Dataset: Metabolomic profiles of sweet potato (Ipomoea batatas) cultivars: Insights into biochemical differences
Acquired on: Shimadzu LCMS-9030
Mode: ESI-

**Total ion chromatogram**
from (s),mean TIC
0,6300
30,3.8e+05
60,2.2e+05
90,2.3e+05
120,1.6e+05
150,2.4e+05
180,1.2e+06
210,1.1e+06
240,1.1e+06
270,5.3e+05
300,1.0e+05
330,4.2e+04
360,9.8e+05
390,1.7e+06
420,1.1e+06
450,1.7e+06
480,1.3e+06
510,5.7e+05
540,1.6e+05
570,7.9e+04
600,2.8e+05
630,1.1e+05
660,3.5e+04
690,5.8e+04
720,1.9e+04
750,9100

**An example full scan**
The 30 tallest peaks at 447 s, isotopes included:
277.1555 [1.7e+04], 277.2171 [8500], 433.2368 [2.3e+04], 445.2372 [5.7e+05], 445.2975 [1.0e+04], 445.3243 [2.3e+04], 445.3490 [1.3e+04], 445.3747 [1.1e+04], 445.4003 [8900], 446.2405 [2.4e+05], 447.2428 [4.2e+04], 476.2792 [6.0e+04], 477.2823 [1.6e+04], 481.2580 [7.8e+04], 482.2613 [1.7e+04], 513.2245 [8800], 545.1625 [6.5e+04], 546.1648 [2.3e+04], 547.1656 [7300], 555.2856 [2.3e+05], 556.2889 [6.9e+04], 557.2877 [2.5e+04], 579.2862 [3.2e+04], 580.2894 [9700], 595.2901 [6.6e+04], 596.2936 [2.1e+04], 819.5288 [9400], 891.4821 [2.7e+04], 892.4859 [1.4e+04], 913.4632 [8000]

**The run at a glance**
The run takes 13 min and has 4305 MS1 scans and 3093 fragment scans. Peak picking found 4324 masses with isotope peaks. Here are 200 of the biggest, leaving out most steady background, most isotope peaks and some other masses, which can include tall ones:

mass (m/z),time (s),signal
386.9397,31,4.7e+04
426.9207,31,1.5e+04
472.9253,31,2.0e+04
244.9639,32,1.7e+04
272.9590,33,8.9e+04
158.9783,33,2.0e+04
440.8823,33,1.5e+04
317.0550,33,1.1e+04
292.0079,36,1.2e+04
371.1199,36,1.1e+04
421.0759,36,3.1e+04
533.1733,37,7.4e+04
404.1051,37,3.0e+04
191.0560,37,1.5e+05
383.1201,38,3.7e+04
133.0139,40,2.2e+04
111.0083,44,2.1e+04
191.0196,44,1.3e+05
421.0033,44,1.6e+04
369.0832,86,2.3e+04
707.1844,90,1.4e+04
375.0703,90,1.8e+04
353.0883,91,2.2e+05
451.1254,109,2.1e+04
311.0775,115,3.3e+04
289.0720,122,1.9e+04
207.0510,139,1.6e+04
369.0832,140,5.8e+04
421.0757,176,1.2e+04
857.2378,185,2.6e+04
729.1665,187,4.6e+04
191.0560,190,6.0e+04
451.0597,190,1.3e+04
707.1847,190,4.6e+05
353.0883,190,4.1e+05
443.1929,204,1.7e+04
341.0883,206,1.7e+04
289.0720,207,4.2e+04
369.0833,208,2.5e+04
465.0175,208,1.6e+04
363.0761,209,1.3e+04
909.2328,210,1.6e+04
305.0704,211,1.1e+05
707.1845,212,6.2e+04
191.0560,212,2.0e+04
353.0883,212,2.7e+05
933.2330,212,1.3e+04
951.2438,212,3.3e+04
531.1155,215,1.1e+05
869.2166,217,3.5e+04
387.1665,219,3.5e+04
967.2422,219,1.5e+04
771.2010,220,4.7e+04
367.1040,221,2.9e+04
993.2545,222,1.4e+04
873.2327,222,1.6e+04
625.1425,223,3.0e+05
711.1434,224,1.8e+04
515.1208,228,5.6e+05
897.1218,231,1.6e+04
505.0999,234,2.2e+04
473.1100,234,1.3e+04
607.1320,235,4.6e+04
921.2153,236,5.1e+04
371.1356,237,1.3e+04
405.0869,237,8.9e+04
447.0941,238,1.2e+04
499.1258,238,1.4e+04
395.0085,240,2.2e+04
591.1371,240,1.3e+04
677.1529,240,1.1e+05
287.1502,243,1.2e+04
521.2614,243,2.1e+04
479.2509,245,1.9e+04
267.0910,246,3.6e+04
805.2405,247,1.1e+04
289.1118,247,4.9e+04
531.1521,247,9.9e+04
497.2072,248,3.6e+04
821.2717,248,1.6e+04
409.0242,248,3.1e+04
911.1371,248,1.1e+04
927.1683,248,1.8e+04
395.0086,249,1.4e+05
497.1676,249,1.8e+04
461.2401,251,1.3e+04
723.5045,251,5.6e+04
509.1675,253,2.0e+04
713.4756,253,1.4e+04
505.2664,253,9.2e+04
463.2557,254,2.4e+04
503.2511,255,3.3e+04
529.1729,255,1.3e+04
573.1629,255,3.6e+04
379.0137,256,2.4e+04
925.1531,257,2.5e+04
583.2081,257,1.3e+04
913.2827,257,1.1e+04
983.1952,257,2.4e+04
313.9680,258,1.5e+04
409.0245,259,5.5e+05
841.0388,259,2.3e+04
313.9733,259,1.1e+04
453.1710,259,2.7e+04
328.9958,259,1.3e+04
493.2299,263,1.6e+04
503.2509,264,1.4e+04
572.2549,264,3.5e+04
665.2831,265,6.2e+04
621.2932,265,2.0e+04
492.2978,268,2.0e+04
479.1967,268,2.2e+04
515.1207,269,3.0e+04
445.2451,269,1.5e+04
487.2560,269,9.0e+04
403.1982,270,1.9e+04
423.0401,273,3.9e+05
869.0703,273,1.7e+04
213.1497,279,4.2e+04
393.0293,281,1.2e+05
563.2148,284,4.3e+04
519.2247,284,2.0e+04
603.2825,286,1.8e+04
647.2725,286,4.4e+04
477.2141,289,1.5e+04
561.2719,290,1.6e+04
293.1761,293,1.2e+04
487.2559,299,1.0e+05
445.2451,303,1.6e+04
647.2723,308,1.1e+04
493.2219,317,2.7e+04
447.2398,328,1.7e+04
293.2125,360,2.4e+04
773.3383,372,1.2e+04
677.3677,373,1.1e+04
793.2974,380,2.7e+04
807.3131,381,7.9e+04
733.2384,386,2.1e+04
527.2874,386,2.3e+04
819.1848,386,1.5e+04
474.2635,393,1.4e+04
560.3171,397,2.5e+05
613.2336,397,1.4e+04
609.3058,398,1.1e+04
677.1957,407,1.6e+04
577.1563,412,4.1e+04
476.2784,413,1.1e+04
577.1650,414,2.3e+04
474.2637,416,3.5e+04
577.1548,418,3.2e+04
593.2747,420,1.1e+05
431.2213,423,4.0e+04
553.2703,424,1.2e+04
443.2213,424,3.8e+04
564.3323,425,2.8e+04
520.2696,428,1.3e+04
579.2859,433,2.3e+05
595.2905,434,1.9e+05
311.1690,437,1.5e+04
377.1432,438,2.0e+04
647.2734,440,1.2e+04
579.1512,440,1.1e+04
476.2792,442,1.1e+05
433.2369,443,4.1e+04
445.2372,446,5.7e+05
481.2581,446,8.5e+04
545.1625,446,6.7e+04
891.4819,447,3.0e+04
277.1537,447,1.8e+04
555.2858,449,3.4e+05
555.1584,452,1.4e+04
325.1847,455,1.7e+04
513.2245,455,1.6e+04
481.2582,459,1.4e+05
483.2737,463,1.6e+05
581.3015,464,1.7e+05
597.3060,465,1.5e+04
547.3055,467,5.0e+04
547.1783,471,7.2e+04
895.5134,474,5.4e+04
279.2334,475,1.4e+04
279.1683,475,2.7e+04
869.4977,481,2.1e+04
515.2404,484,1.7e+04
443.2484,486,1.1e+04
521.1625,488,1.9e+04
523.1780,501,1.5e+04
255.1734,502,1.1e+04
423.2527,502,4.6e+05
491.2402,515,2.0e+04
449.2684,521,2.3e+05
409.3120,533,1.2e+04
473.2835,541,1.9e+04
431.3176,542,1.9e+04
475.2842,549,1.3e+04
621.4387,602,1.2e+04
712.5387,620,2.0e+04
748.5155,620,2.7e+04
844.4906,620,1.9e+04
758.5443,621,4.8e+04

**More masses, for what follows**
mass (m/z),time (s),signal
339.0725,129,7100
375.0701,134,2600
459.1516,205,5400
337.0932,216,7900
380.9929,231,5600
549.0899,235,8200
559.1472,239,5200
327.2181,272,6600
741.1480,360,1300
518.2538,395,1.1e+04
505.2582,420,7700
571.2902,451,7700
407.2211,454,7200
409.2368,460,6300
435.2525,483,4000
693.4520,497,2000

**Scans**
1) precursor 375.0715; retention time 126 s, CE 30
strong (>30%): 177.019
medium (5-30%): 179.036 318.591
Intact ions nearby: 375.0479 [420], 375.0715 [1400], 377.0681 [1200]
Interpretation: Tentatively Cryptochlorogenic acid, O=C(C=Cc1ccc(O)c(O)c1)OC1C(O)CC(O)(C(=O)O)CC1O or a related isomer (C16H18O9, [M+Na-2H]-). This ion alone may not settle the call.
Assigned peaks:
- 177.019 C9H5O4-

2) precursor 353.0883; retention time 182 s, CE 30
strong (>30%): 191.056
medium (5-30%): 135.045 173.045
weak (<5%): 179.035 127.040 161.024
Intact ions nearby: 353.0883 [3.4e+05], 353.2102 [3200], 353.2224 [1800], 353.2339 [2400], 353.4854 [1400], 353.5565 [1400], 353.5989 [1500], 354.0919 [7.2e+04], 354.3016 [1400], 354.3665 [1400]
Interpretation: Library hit: Chlorogenic Acid; C16H18O9; [M-H]-; C(=O)(C=Cc1ccc(O)c(O)c1)OC1CC(O)(C(=O)O)CC(O)C1O. Ambiguous: 1-Caffeoylquinic acid (O=C(C=Cc1ccc(O)c(O)c1)OC1(C(=O)O)CC(O)C(O)C(O)C1) fits too.
Assigned peaks:
- 191.056 C7H11O6-
- 173.045 C7H9O5-
- 161.024 C9H5O3-
- 135.045 C8H7O2-
- 127.040 C6H7O3-

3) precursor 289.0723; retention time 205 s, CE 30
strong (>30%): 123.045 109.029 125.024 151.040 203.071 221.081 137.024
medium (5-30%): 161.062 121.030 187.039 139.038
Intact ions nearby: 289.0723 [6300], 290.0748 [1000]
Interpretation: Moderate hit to epicatechin, Oc1cc(O)c2c(c1)OC(c1ccc(O)c(O)c1)C(O)C2; C15H14O6 as [M-H]-. The formula is firmer than the structure. The isomer 3`,4,4`,5,7-Pentahydroxyflavan (Oc1cc(O)c2c(c1)OC(c1ccc(O)c(O)c1)CC2O) fits about as well.
Assigned peaks:
- 203.071 C12H11O3- (loss of C3H2O3)
- 187.039 C11H7O3-
- 151.040 C8H7O3-
- 137.024 C7H5O3-
- 125.024 C6H5O3-
- 123.045 C7H7O2-
- 109.029 C6H5O2-

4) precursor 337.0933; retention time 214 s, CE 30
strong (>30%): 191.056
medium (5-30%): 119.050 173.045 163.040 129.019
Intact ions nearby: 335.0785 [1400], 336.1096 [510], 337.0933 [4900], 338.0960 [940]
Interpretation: Tentatively O=C(C=Cc1ccc(O)cc1)OC1CC(O)(C(=O)O)CC(O)C1O (C16H18O8, [M-H]-).
Structure candidates for C16H18O8 [M-H]-, most likely first:
- O=C(C=Cc1ccc(O)cc1)OC1CC(O)(C(=O)O)CC(O)C1O, p=58%
- O=C(C=Cc1ccc(O)cc1)OC1(C(=O)O)CC(O)C(O)C(O)C1, p=8%
- 4-P-Coumaroylquinic acid, O=C(C=Cc1ccc(O)cc1)OC1C(O)CC(O)(C(=O)O)CC1O, p=3%
- something else, p=31%
Assigned peaks:
- 191.056 C7H11O6-
- 173.045 C7H9O5-
- 163.040 C9H7O3-
- 129.019 C5H5O4-
- 119.050 C8H7O-

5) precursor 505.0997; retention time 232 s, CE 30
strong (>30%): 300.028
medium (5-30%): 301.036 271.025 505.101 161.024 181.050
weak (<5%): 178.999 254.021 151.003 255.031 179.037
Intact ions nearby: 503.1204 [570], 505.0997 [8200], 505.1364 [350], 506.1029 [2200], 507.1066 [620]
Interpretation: Level 2: Quercetin-3-O-glucosyl-6''-acetate | C23H22O13 | [M-H]- | c1(-c2oc3cc(O)cc(O)c3c(=O)c2OC2OC(COC(C)=O)C(O)C(O)C2O)ccc(O)c(O)c1 A positional isomer or stereoisomer could give the same spectrum.
Assigned peaks:
- 505.101 C23H21O13- precursor
- 301.036 C15H9O7-
- 300.028 C15H8O7-•

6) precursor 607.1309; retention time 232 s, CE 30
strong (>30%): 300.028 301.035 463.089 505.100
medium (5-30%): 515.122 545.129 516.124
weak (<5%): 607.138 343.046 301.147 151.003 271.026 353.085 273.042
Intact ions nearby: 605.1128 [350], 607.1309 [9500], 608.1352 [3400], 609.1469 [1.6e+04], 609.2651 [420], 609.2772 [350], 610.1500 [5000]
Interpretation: Tentatively CC(O)(CC(=O)O)CC(=O)OCC1OC(Oc2c(-c3ccc(O)c(O)c3)oc3cc(O)cc(O)c3c2=O)C(O)C(O)C1O or a related isomer (C27H28O16, [M-H]-).
Assigned peaks:
- 545.129 C26H25O13- (loss of CH2O3)
- 505.100 C23H21O13-
- 463.089 C21H19O12-
- 301.035 C15H9O7-
- 300.028 C15H8O7-•

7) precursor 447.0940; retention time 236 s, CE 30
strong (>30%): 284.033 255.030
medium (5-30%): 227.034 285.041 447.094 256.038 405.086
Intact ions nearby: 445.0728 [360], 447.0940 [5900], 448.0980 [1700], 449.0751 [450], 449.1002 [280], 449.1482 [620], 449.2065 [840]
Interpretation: Level 2: Kaempferol-3-O-glucoside | C21H20O11 | [M-H]- | O=c1c(OC2OC(CO)C(O)C(O)C2O)c(-c2ccc(O)cc2)oc2cc(O)cc(O)c12 Stereochemistry is not determined.
Assigned peaks:
- 447.094 C21H19O11- precursor
- 284.033 C15H8O6-•
- 227.034 C13H7O4-

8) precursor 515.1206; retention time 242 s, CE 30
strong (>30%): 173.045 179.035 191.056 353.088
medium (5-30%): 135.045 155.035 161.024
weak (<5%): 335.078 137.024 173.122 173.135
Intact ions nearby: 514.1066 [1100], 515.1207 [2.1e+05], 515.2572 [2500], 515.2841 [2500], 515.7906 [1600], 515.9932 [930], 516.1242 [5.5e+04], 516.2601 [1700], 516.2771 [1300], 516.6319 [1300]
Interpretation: Neutral formula C25H24O12 ([M-H]-); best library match 3,4-di-O-caffeoylquinic acid, SMILES O=C(C=Cc1ccc(O)c(O)c1)OC1CC(O)(C(=O)O)CC(O)C1OC(=O)C=Cc1ccc(O)c(O)c1.
Assigned peaks:
- 353.088 C16H17O9-
- 335.078 C16H15O8-
- 191.056 C7H11O6- quinate
- 179.035 C9H7O4- caffeate
- 173.045 C7H9O5-
- 161.024 C9H5O3- from *C(=O)C=Cc1ccc(O)c(O)c1
- 155.035 C7H7O4-
- 137.024 C7H5O3-
- 135.045 C8H7O2- from *C=Cc1ccc(O)c(O)c1

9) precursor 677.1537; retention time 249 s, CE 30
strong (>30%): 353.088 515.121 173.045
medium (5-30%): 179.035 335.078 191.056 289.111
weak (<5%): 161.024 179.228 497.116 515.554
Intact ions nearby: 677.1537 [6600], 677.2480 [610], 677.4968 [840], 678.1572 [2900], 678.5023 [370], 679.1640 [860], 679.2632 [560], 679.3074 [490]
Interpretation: Neutral formula C34H30O15 ([M-H]-); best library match 3,4,5-tricaffeoylquinic acid, SMILES O=C(C=Cc1ccc(O)c(O)c1)OC1CC(O)(C(=O)O)CC(OC(=O)C=Cc2ccc(O)c(O)c2)C1OC(=O)C=Cc1ccc(O)c(O)c1.
Assigned peaks:
- 353.088 C16H17O9-
- 335.078 C16H15O8-
- 191.056 C7H11O6- quinate
- 179.035 C9H7O4- caffeate
- 173.045 C7H9O5-
- 161.024 C9H5O3- from *C(=O)C=Cc1ccc(O)c(O)c1

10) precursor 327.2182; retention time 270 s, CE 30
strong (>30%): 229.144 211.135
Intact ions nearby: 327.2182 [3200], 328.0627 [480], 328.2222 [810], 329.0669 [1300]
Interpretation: Likely the lipid FA 18:2;O3 (C18H32O5, [M-H]-).
Assigned peaks:
- 229.144 C12H21O4- (loss of C6H10O)

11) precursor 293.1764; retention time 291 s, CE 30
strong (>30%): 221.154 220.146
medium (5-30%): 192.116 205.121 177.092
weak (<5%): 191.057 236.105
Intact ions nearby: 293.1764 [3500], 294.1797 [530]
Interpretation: [M-H]- of 3-(3,5-Di-tert-butyl-1-hydroxy-4-oxocyclohexa-2,5-dien-1-yl)propanoic acid (C17H26O4); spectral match. CC(C)(C)C1=CC(O)(CCC(=O)O)C=C(C(C)(C)C)C1=O.
Assigned peaks:
- 221.154 C14H21O2- (loss of C3H4O2)
- 220.146 C14H20O2-•
- 192.116 C12H16O2-•
- 177.092 C11H13O2-

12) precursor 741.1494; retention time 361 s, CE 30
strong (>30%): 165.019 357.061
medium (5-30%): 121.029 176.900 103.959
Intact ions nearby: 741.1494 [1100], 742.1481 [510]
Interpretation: Tentatively O=C(O)c1ccc(C(=O)OCCOC(=O)c2ccc(C(=O)OCCOC(=O)c3ccc(C(=O)OCCOC(=O)c4ccc(C(=O)O)cc4)cc3)cc2)cc1 (C38H30O16, [M-H]-). A better scan would help confirm this.
Structure candidates for C38H30O16 [M-H]-, most likely first:
- O=C(O)c1ccc(C(=O)OCCOC(=O)c2ccc(C(=O)OCCOC(=O)c3ccc(C(=O)OCCOC(=O)c4ccc(C(=O)O)cc4)cc3)cc2)cc1, p=51%
- something else, p=49%
Assigned peaks:
- 357.061 C18H13O8-
- 165.019 C8H5O4-
- 121.029 C7H5O2-

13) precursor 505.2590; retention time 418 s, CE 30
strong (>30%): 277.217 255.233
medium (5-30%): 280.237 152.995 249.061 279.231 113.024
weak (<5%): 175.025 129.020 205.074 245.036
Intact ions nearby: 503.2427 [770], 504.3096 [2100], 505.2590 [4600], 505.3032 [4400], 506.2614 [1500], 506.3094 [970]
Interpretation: A weak lead: LPG 18:3, C24H43O9P, [M-H]-.
Assigned peaks:
- 277.217 C18H29O2-
- 255.233 C16H31O2-
- 152.995 C3H6O5P-
- 113.024 C5H5O3-

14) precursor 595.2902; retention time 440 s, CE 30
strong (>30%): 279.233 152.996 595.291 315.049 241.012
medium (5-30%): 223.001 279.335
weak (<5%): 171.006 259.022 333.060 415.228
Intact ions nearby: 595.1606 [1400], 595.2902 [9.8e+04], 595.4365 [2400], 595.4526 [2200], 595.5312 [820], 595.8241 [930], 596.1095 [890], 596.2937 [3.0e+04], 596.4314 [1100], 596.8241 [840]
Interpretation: [M-H]- of LPI 18:2, C27H49O12P (rule-based lipid annotation).
Assigned peaks:
- 595.291 C27H48O12P- precursor
- 315.049 C9H16O10P-
- 279.233 C18H31O2-
- 241.012 C6H10O8P-
- 223.001 C6H8O7P-
- 152.996 C3H6O5P-

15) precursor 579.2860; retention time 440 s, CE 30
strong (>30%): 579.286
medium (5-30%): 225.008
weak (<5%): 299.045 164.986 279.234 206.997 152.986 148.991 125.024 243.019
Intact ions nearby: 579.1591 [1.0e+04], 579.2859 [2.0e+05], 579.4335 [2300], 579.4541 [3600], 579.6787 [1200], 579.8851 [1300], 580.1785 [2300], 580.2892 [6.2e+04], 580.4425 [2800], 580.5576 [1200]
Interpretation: Likely the lipid SQMG 18:2 (C27H48O11S, [M-H]-).
Assigned peaks:
- 579.286 C27H47O11S- precursor
- 279.234 C18H31O2-
- 225.008 C6H9O7S-
- 206.997 C6H7O6S-
- 164.986 C4H5O5S-
- 152.986 C3H5O5S-
- 148.991 C4H5O4S-
- 125.024 C6H5O3-

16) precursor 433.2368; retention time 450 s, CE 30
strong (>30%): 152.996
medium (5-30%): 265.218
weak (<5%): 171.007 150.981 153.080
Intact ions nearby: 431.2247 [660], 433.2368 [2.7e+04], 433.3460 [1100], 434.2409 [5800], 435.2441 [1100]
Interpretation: Likely the lipid LPA 18:2 (C21H39O7P, [M-H]-).
Assigned peaks:
- 152.996 C3H6O5P-

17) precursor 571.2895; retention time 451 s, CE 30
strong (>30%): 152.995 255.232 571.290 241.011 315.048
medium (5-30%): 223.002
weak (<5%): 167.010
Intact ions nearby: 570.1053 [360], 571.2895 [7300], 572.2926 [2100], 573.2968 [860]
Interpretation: Fragments are those of a lysophosphatidylinositol. Mass fits LPI 16:0, C25H49O12P, as [M-H]-. The spectrum gives chain length, not branching or attachment site.
Assigned peaks:
- 571.290 C25H48O12P- precursor
- 315.048 C9H16O10P-
- 255.232 C16H31O2-
- 241.011 C6H10O8P-
- 223.002 C6H8O7P-
- 152.995 C3H6O5P-

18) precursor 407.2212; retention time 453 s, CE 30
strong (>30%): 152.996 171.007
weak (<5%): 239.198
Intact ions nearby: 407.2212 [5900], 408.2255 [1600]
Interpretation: Likely the lipid LPA 16:1 (C19H37O7P, [M-H]-).
Assigned peaks:
- 171.007 C3H8O6P-
- 152.996 C3H6O5P-

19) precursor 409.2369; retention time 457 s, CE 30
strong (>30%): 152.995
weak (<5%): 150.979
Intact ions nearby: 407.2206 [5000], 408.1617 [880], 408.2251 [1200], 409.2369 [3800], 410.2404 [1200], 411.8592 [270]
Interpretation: Likely the lipid LPA 16:0 (C19H39O7P, [M-H]-).
Assigned peaks:
- 152.995 C3H6O5P-

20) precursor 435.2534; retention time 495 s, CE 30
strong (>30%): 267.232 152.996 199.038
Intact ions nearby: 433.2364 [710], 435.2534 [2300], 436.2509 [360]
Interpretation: Likely the lipid LPA 18:1 (C21H41O7P, [M-H]-).
Assigned peaks:
- 267.232 C17H31O2-
- 199.038 C5H12O6P-
- 152.996 C3H6O5P-

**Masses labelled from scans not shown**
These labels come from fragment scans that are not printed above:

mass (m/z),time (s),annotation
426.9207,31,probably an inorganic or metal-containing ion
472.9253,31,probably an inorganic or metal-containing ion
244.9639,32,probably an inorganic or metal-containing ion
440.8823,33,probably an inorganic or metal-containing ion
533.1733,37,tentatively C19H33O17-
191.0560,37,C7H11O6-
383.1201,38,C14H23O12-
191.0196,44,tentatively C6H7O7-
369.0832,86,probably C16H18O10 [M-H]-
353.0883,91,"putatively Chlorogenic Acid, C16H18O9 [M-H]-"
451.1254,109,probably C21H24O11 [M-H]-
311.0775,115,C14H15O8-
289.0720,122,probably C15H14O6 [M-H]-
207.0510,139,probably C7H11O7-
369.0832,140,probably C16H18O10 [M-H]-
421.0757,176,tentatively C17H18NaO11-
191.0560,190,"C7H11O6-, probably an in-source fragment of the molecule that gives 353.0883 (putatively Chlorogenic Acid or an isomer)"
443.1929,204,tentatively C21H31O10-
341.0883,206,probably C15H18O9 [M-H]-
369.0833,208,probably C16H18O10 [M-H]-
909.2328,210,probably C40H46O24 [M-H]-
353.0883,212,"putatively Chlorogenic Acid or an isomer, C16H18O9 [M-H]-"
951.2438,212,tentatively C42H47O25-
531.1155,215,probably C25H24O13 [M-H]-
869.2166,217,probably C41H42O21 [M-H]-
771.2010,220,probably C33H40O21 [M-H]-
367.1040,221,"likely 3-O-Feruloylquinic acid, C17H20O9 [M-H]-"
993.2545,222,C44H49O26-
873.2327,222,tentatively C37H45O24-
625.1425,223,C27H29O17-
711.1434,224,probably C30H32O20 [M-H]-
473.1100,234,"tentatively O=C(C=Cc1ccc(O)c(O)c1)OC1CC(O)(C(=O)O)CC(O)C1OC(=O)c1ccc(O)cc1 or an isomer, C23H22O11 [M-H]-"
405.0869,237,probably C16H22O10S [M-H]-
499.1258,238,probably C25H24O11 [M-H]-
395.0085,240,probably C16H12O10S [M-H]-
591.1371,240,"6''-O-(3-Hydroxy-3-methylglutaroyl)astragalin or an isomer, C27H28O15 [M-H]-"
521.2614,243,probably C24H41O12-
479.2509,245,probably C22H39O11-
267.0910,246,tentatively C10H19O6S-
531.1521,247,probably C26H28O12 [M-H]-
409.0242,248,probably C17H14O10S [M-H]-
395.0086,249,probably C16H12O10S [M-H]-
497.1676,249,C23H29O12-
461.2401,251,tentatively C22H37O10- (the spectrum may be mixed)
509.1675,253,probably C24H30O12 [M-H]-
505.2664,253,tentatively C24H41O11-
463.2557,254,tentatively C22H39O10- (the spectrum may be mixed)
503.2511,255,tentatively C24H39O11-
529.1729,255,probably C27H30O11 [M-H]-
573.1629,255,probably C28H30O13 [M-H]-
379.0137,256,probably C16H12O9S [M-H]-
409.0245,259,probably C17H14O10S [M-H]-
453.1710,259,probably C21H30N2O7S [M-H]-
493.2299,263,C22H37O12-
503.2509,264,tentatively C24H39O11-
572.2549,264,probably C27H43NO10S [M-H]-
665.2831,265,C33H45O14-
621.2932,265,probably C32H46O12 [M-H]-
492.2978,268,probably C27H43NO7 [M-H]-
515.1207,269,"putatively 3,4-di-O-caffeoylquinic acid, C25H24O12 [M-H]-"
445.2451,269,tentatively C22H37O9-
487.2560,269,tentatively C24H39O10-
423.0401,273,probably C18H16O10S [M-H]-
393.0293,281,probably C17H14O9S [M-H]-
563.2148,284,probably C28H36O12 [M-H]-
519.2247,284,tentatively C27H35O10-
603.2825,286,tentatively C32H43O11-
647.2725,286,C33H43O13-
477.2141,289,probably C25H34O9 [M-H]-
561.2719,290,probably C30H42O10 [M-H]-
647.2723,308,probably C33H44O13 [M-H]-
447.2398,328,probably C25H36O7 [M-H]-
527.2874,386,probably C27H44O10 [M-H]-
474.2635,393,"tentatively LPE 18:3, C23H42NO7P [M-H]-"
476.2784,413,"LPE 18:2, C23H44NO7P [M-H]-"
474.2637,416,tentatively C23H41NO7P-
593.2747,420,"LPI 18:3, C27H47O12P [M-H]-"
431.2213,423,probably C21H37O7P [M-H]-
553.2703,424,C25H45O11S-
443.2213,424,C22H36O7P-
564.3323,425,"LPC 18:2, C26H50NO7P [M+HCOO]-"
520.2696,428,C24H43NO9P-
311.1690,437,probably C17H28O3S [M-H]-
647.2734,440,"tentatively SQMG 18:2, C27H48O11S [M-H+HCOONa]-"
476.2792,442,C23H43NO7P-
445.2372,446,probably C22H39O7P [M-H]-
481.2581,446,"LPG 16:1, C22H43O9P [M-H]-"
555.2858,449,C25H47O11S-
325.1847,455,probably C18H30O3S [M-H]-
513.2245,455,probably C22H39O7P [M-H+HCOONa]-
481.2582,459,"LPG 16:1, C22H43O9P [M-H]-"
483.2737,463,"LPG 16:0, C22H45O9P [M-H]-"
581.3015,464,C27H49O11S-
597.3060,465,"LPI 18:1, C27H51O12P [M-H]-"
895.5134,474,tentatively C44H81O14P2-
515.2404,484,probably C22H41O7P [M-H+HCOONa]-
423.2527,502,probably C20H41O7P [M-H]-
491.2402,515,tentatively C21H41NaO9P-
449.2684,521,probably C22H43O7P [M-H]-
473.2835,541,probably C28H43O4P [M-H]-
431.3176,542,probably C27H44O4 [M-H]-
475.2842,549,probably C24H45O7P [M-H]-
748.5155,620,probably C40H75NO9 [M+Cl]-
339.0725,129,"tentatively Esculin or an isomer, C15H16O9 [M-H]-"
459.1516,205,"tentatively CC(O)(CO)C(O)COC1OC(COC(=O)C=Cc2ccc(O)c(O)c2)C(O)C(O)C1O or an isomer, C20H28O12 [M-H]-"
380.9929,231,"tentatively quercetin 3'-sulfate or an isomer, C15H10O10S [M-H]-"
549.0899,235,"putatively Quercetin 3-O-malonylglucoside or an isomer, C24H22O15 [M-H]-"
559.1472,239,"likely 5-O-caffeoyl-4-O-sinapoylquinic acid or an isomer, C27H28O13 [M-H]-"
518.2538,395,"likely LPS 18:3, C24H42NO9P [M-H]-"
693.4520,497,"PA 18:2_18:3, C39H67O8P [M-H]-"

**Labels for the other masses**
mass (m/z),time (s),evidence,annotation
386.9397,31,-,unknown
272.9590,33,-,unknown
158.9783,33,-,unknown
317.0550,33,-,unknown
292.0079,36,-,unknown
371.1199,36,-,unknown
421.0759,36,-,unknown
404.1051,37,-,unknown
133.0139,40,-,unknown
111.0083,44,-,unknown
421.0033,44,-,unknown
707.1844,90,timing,probably [2M-H]- of the molecule that gives 353.0883 (putatively Chlorogenic Acid)
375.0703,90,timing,probably [M+Na-2H]- of the molecule that gives 353.0883 (putatively Chlorogenic Acid)
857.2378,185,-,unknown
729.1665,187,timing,probably [2M+Na-2H]- of the molecule that gives 353.0883 (putatively Chlorogenic Acid or an isomer)
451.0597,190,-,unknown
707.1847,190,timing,probably [2M-H]- of the molecule that gives 353.0883 (putatively Chlorogenic Acid or an isomer)
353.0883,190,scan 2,"putatively Chlorogenic Acid or an isomer, C16H18O9 [M-H]-"
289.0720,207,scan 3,"tentatively epicatechin or an isomer, C15H14O6 [M-H]-"
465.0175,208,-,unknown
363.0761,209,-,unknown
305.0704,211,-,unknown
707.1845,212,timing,probably [2M-H]- of the molecule that gives 353.0883 (putatively Chlorogenic Acid or an isomer)
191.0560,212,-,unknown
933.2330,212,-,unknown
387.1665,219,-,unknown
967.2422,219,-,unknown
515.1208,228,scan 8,"putatively 3,4-di-O-caffeoylquinic acid, C25H24O12 [M-H]-"
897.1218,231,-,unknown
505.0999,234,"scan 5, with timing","putatively Quercetin-3-O-glucosyl-6''-acetate or an isomer, C23H22O13 [M-H]-, though it may just be an in-source fragment of the molecule that gives 607.1320 (C27H28O16)"
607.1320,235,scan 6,"tentatively CC(O)(CC(=O)O)CC(=O)OCC1OC(Oc2c(-c3ccc(O)c(O)c3)oc3cc(O)cc(O)c3c2=O)C(O)C(O)C1O or an isomer, C27H28O16 [M-H]-"
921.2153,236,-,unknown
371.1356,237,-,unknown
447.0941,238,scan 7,"putatively Kaempferol-3-O-glucoside or an isomer, C21H20O11 [M-H]-"
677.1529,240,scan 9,"putatively 3,4,5-tricaffeoylquinic acid, C34H30O15 [M-H]-"
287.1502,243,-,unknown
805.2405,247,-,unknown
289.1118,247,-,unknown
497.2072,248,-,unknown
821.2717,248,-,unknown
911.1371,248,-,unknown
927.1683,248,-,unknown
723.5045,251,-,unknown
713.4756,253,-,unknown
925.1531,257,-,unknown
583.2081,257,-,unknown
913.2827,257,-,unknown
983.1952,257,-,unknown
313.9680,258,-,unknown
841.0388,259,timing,probably [2M+Na-2H]- of the molecule that gives 409.0245 (C17H14O10S)
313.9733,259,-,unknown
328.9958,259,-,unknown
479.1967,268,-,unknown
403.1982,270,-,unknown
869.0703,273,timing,probably [2M+Na-2H]- of the molecule that gives 423.0401 (C18H16O10S)
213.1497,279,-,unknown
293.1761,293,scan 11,"putatively 3-(3,5-Di-tert-butyl-1-hydroxy-4-oxocyclohexa-2,5-dien-1-yl)propanoic acid, C17H26O4 [M-H]-, usually a lab contaminant"
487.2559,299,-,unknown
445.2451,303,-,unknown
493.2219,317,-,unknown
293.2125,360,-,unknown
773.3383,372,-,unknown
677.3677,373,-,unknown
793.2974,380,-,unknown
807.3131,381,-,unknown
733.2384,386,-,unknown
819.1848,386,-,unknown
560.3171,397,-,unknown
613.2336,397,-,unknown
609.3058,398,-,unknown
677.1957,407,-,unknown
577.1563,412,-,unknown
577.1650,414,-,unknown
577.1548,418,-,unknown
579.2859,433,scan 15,"likely SQMG 18:2, C27H48O11S [M-H]-"
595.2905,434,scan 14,"LPI 18:2, C27H49O12P [M-H]-"
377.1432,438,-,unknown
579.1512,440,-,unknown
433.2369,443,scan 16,"likely LPA 18:2, C21H39O7P [M-H]-"
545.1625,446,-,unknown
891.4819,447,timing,probably [2M-H]- of the molecule that gives 445.2372 (C22H39O7P)
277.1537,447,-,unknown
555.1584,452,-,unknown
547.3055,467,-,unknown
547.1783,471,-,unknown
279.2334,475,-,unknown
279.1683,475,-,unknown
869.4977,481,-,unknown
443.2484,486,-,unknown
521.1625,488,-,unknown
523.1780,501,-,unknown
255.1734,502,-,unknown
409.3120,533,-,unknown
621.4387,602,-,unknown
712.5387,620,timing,probably [M-H]- of the molecule that gives 748.5155 (C40H75NO9)
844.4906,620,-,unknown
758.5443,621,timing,probably [M+HCOO]- of the molecule that gives 748.5155 (C40H75NO9)
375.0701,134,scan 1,"tentatively Cryptochlorogenic acid or an isomer, C16H18O9 [M+Na-2H]-"
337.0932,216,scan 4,"tentatively O=C(C=Cc1ccc(O)cc1)OC1CC(O)(C(=O)O)CC(O)C1O, C16H18O8 [M-H]-"
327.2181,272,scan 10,"likely FA 18:2;O3, C18H32O5 [M-H]-"
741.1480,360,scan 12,"tentatively O=C(O)c1ccc(C(=O)OCCOC(=O)c2ccc(C(=O)OCCOC(=O)c3ccc(C(=O)OCCOC(=O)c4ccc(C(=O)O)cc4)cc3)cc2)cc1, C38H30O16 [M-H]-, usually a lab contaminant"
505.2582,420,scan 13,"tentatively LPG 18:3, C24H43O9P [M-H]-"
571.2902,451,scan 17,"LPI 16:0, C25H49O12P [M-H]-"
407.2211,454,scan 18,"likely LPA 16:1, C19H37O7P [M-H]-"
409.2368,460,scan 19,"likely LPA 16:0, C19H39O7P [M-H]-"
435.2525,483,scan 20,"likely LPA 18:1, C21H41O7P [M-H]-"

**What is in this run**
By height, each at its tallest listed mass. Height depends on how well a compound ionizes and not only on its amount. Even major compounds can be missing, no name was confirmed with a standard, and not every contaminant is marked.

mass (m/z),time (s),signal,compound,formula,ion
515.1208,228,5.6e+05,"putatively 3,4-di-O-caffeoylquinic acid",C25H24O12,[M-H]-
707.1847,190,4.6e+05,putatively Chlorogenic Acid or an isomer,C16H18O9,probably [2M-H]-
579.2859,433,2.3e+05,likely SQMG 18:2,C27H48O11S,[M-H]-
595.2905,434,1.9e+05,LPI 18:2,C27H49O12P,[M-H]-
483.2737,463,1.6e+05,LPG 16:0,C22H45O9P,[M-H]-
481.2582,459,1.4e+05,LPG 16:1,C22H43O9P,[M-H]-
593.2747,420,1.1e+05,LPI 18:3,C27H47O12P,[M-H]-
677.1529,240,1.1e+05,"putatively 3,4,5-tricaffeoylquinic acid",C34H30O15,[M-H]-
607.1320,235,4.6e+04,tentatively CC(O)(CC(=O)O)CC(=O)OCC1OC(Oc2c(-c3ccc(O)c(O)c3)oc3cc(O)cc(O)c3c2=O)C(O)C(O)C1O or an isomer,C27H28O16,[M-H]-
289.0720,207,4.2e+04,tentatively epicatechin or an isomer,C15H14O6,[M-H]-
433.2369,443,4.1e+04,likely LPA 18:2,C21H39O7P,[M-H]-
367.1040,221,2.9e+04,likely 3-O-Feruloylquinic acid,C17H20O9,[M-H]-
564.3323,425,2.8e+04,LPC 18:2,C26H50NO7P,[M+HCOO]-
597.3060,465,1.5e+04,LPI 18:1,C27H51O12P,[M-H]-
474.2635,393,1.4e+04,tentatively LPE 18:3,C23H42NO7P,[M-H]-
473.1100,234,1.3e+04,tentatively O=C(C=Cc1ccc(O)c(O)c1)OC1CC(O)(C(=O)O)CC(O)C1OC(=O)c1ccc(O)cc1 or an isomer,C23H22O11,[M-H]-
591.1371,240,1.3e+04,6''-O-(3-Hydroxy-3-methylglutaroyl)astragalin or an isomer,C27H28O15,[M-H]-
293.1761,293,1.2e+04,"putatively 3-(3,5-Di-tert-butyl-1-hydroxy-4-oxocyclohexa-2,5-dien-1-yl)propanoic acid, usually a lab contaminant",C17H26O4,[M-H]-
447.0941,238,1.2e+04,putatively Kaempferol-3-O-glucoside or an isomer,C21H20O11,[M-H]-
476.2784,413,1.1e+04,LPE 18:2,C23H44NO7P,[M-H]-
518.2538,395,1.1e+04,likely LPS 18:3,C24H42NO9P,[M-H]-
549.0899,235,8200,putatively Quercetin 3-O-malonylglucoside or an isomer,C24H22O15,[M-H]-
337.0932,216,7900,tentatively O=C(C=Cc1ccc(O)cc1)OC1CC(O)(C(=O)O)CC(O)C1O,C16H18O8,[M-H]-
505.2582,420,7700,tentatively LPG 18:3,C24H43O9P,[M-H]-
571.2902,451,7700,LPI 16:0,C25H49O12P,[M-H]-
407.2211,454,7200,likely LPA 16:1,C19H37O7P,[M-H]-
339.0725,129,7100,tentatively Esculin or an isomer,C15H16O9,[M-H]-
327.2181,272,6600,likely FA 18:2;O3,C18H32O5,[M-H]-
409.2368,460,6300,likely LPA 16:0,C19H39O7P,[M-H]-
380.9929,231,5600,tentatively quercetin 3'-sulfate or an isomer,C15H10O10S,[M-H]-
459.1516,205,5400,tentatively CC(O)(CO)C(O)COC1OC(COC(=O)C=Cc2ccc(O)c(O)c2)C(O)C(O)C1O or an isomer,C20H28O12,[M-H]-
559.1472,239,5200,likely 5-O-caffeoyl-4-O-sinapoylquinic acid or an isomer,C27H28O13,[M-H]-
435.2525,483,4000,likely LPA 18:1,C21H41O7P,[M-H]-
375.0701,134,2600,tentatively Cryptochlorogenic acid or an isomer,C16H18O9,[M+Na-2H]-
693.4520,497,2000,PA 18:2_18:3,C39H67O8P,[M-H]-
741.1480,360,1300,"tentatively O=C(O)c1ccc(C(=O)OCCOC(=O)c2ccc(C(=O)OCCOC(=O)c3ccc(C(=O)OCCOC(=O)c4ccc(C(=O)O)cc4)cc3)cc2)cc1, usually a lab contaminant",C38H30O16,[M-H]-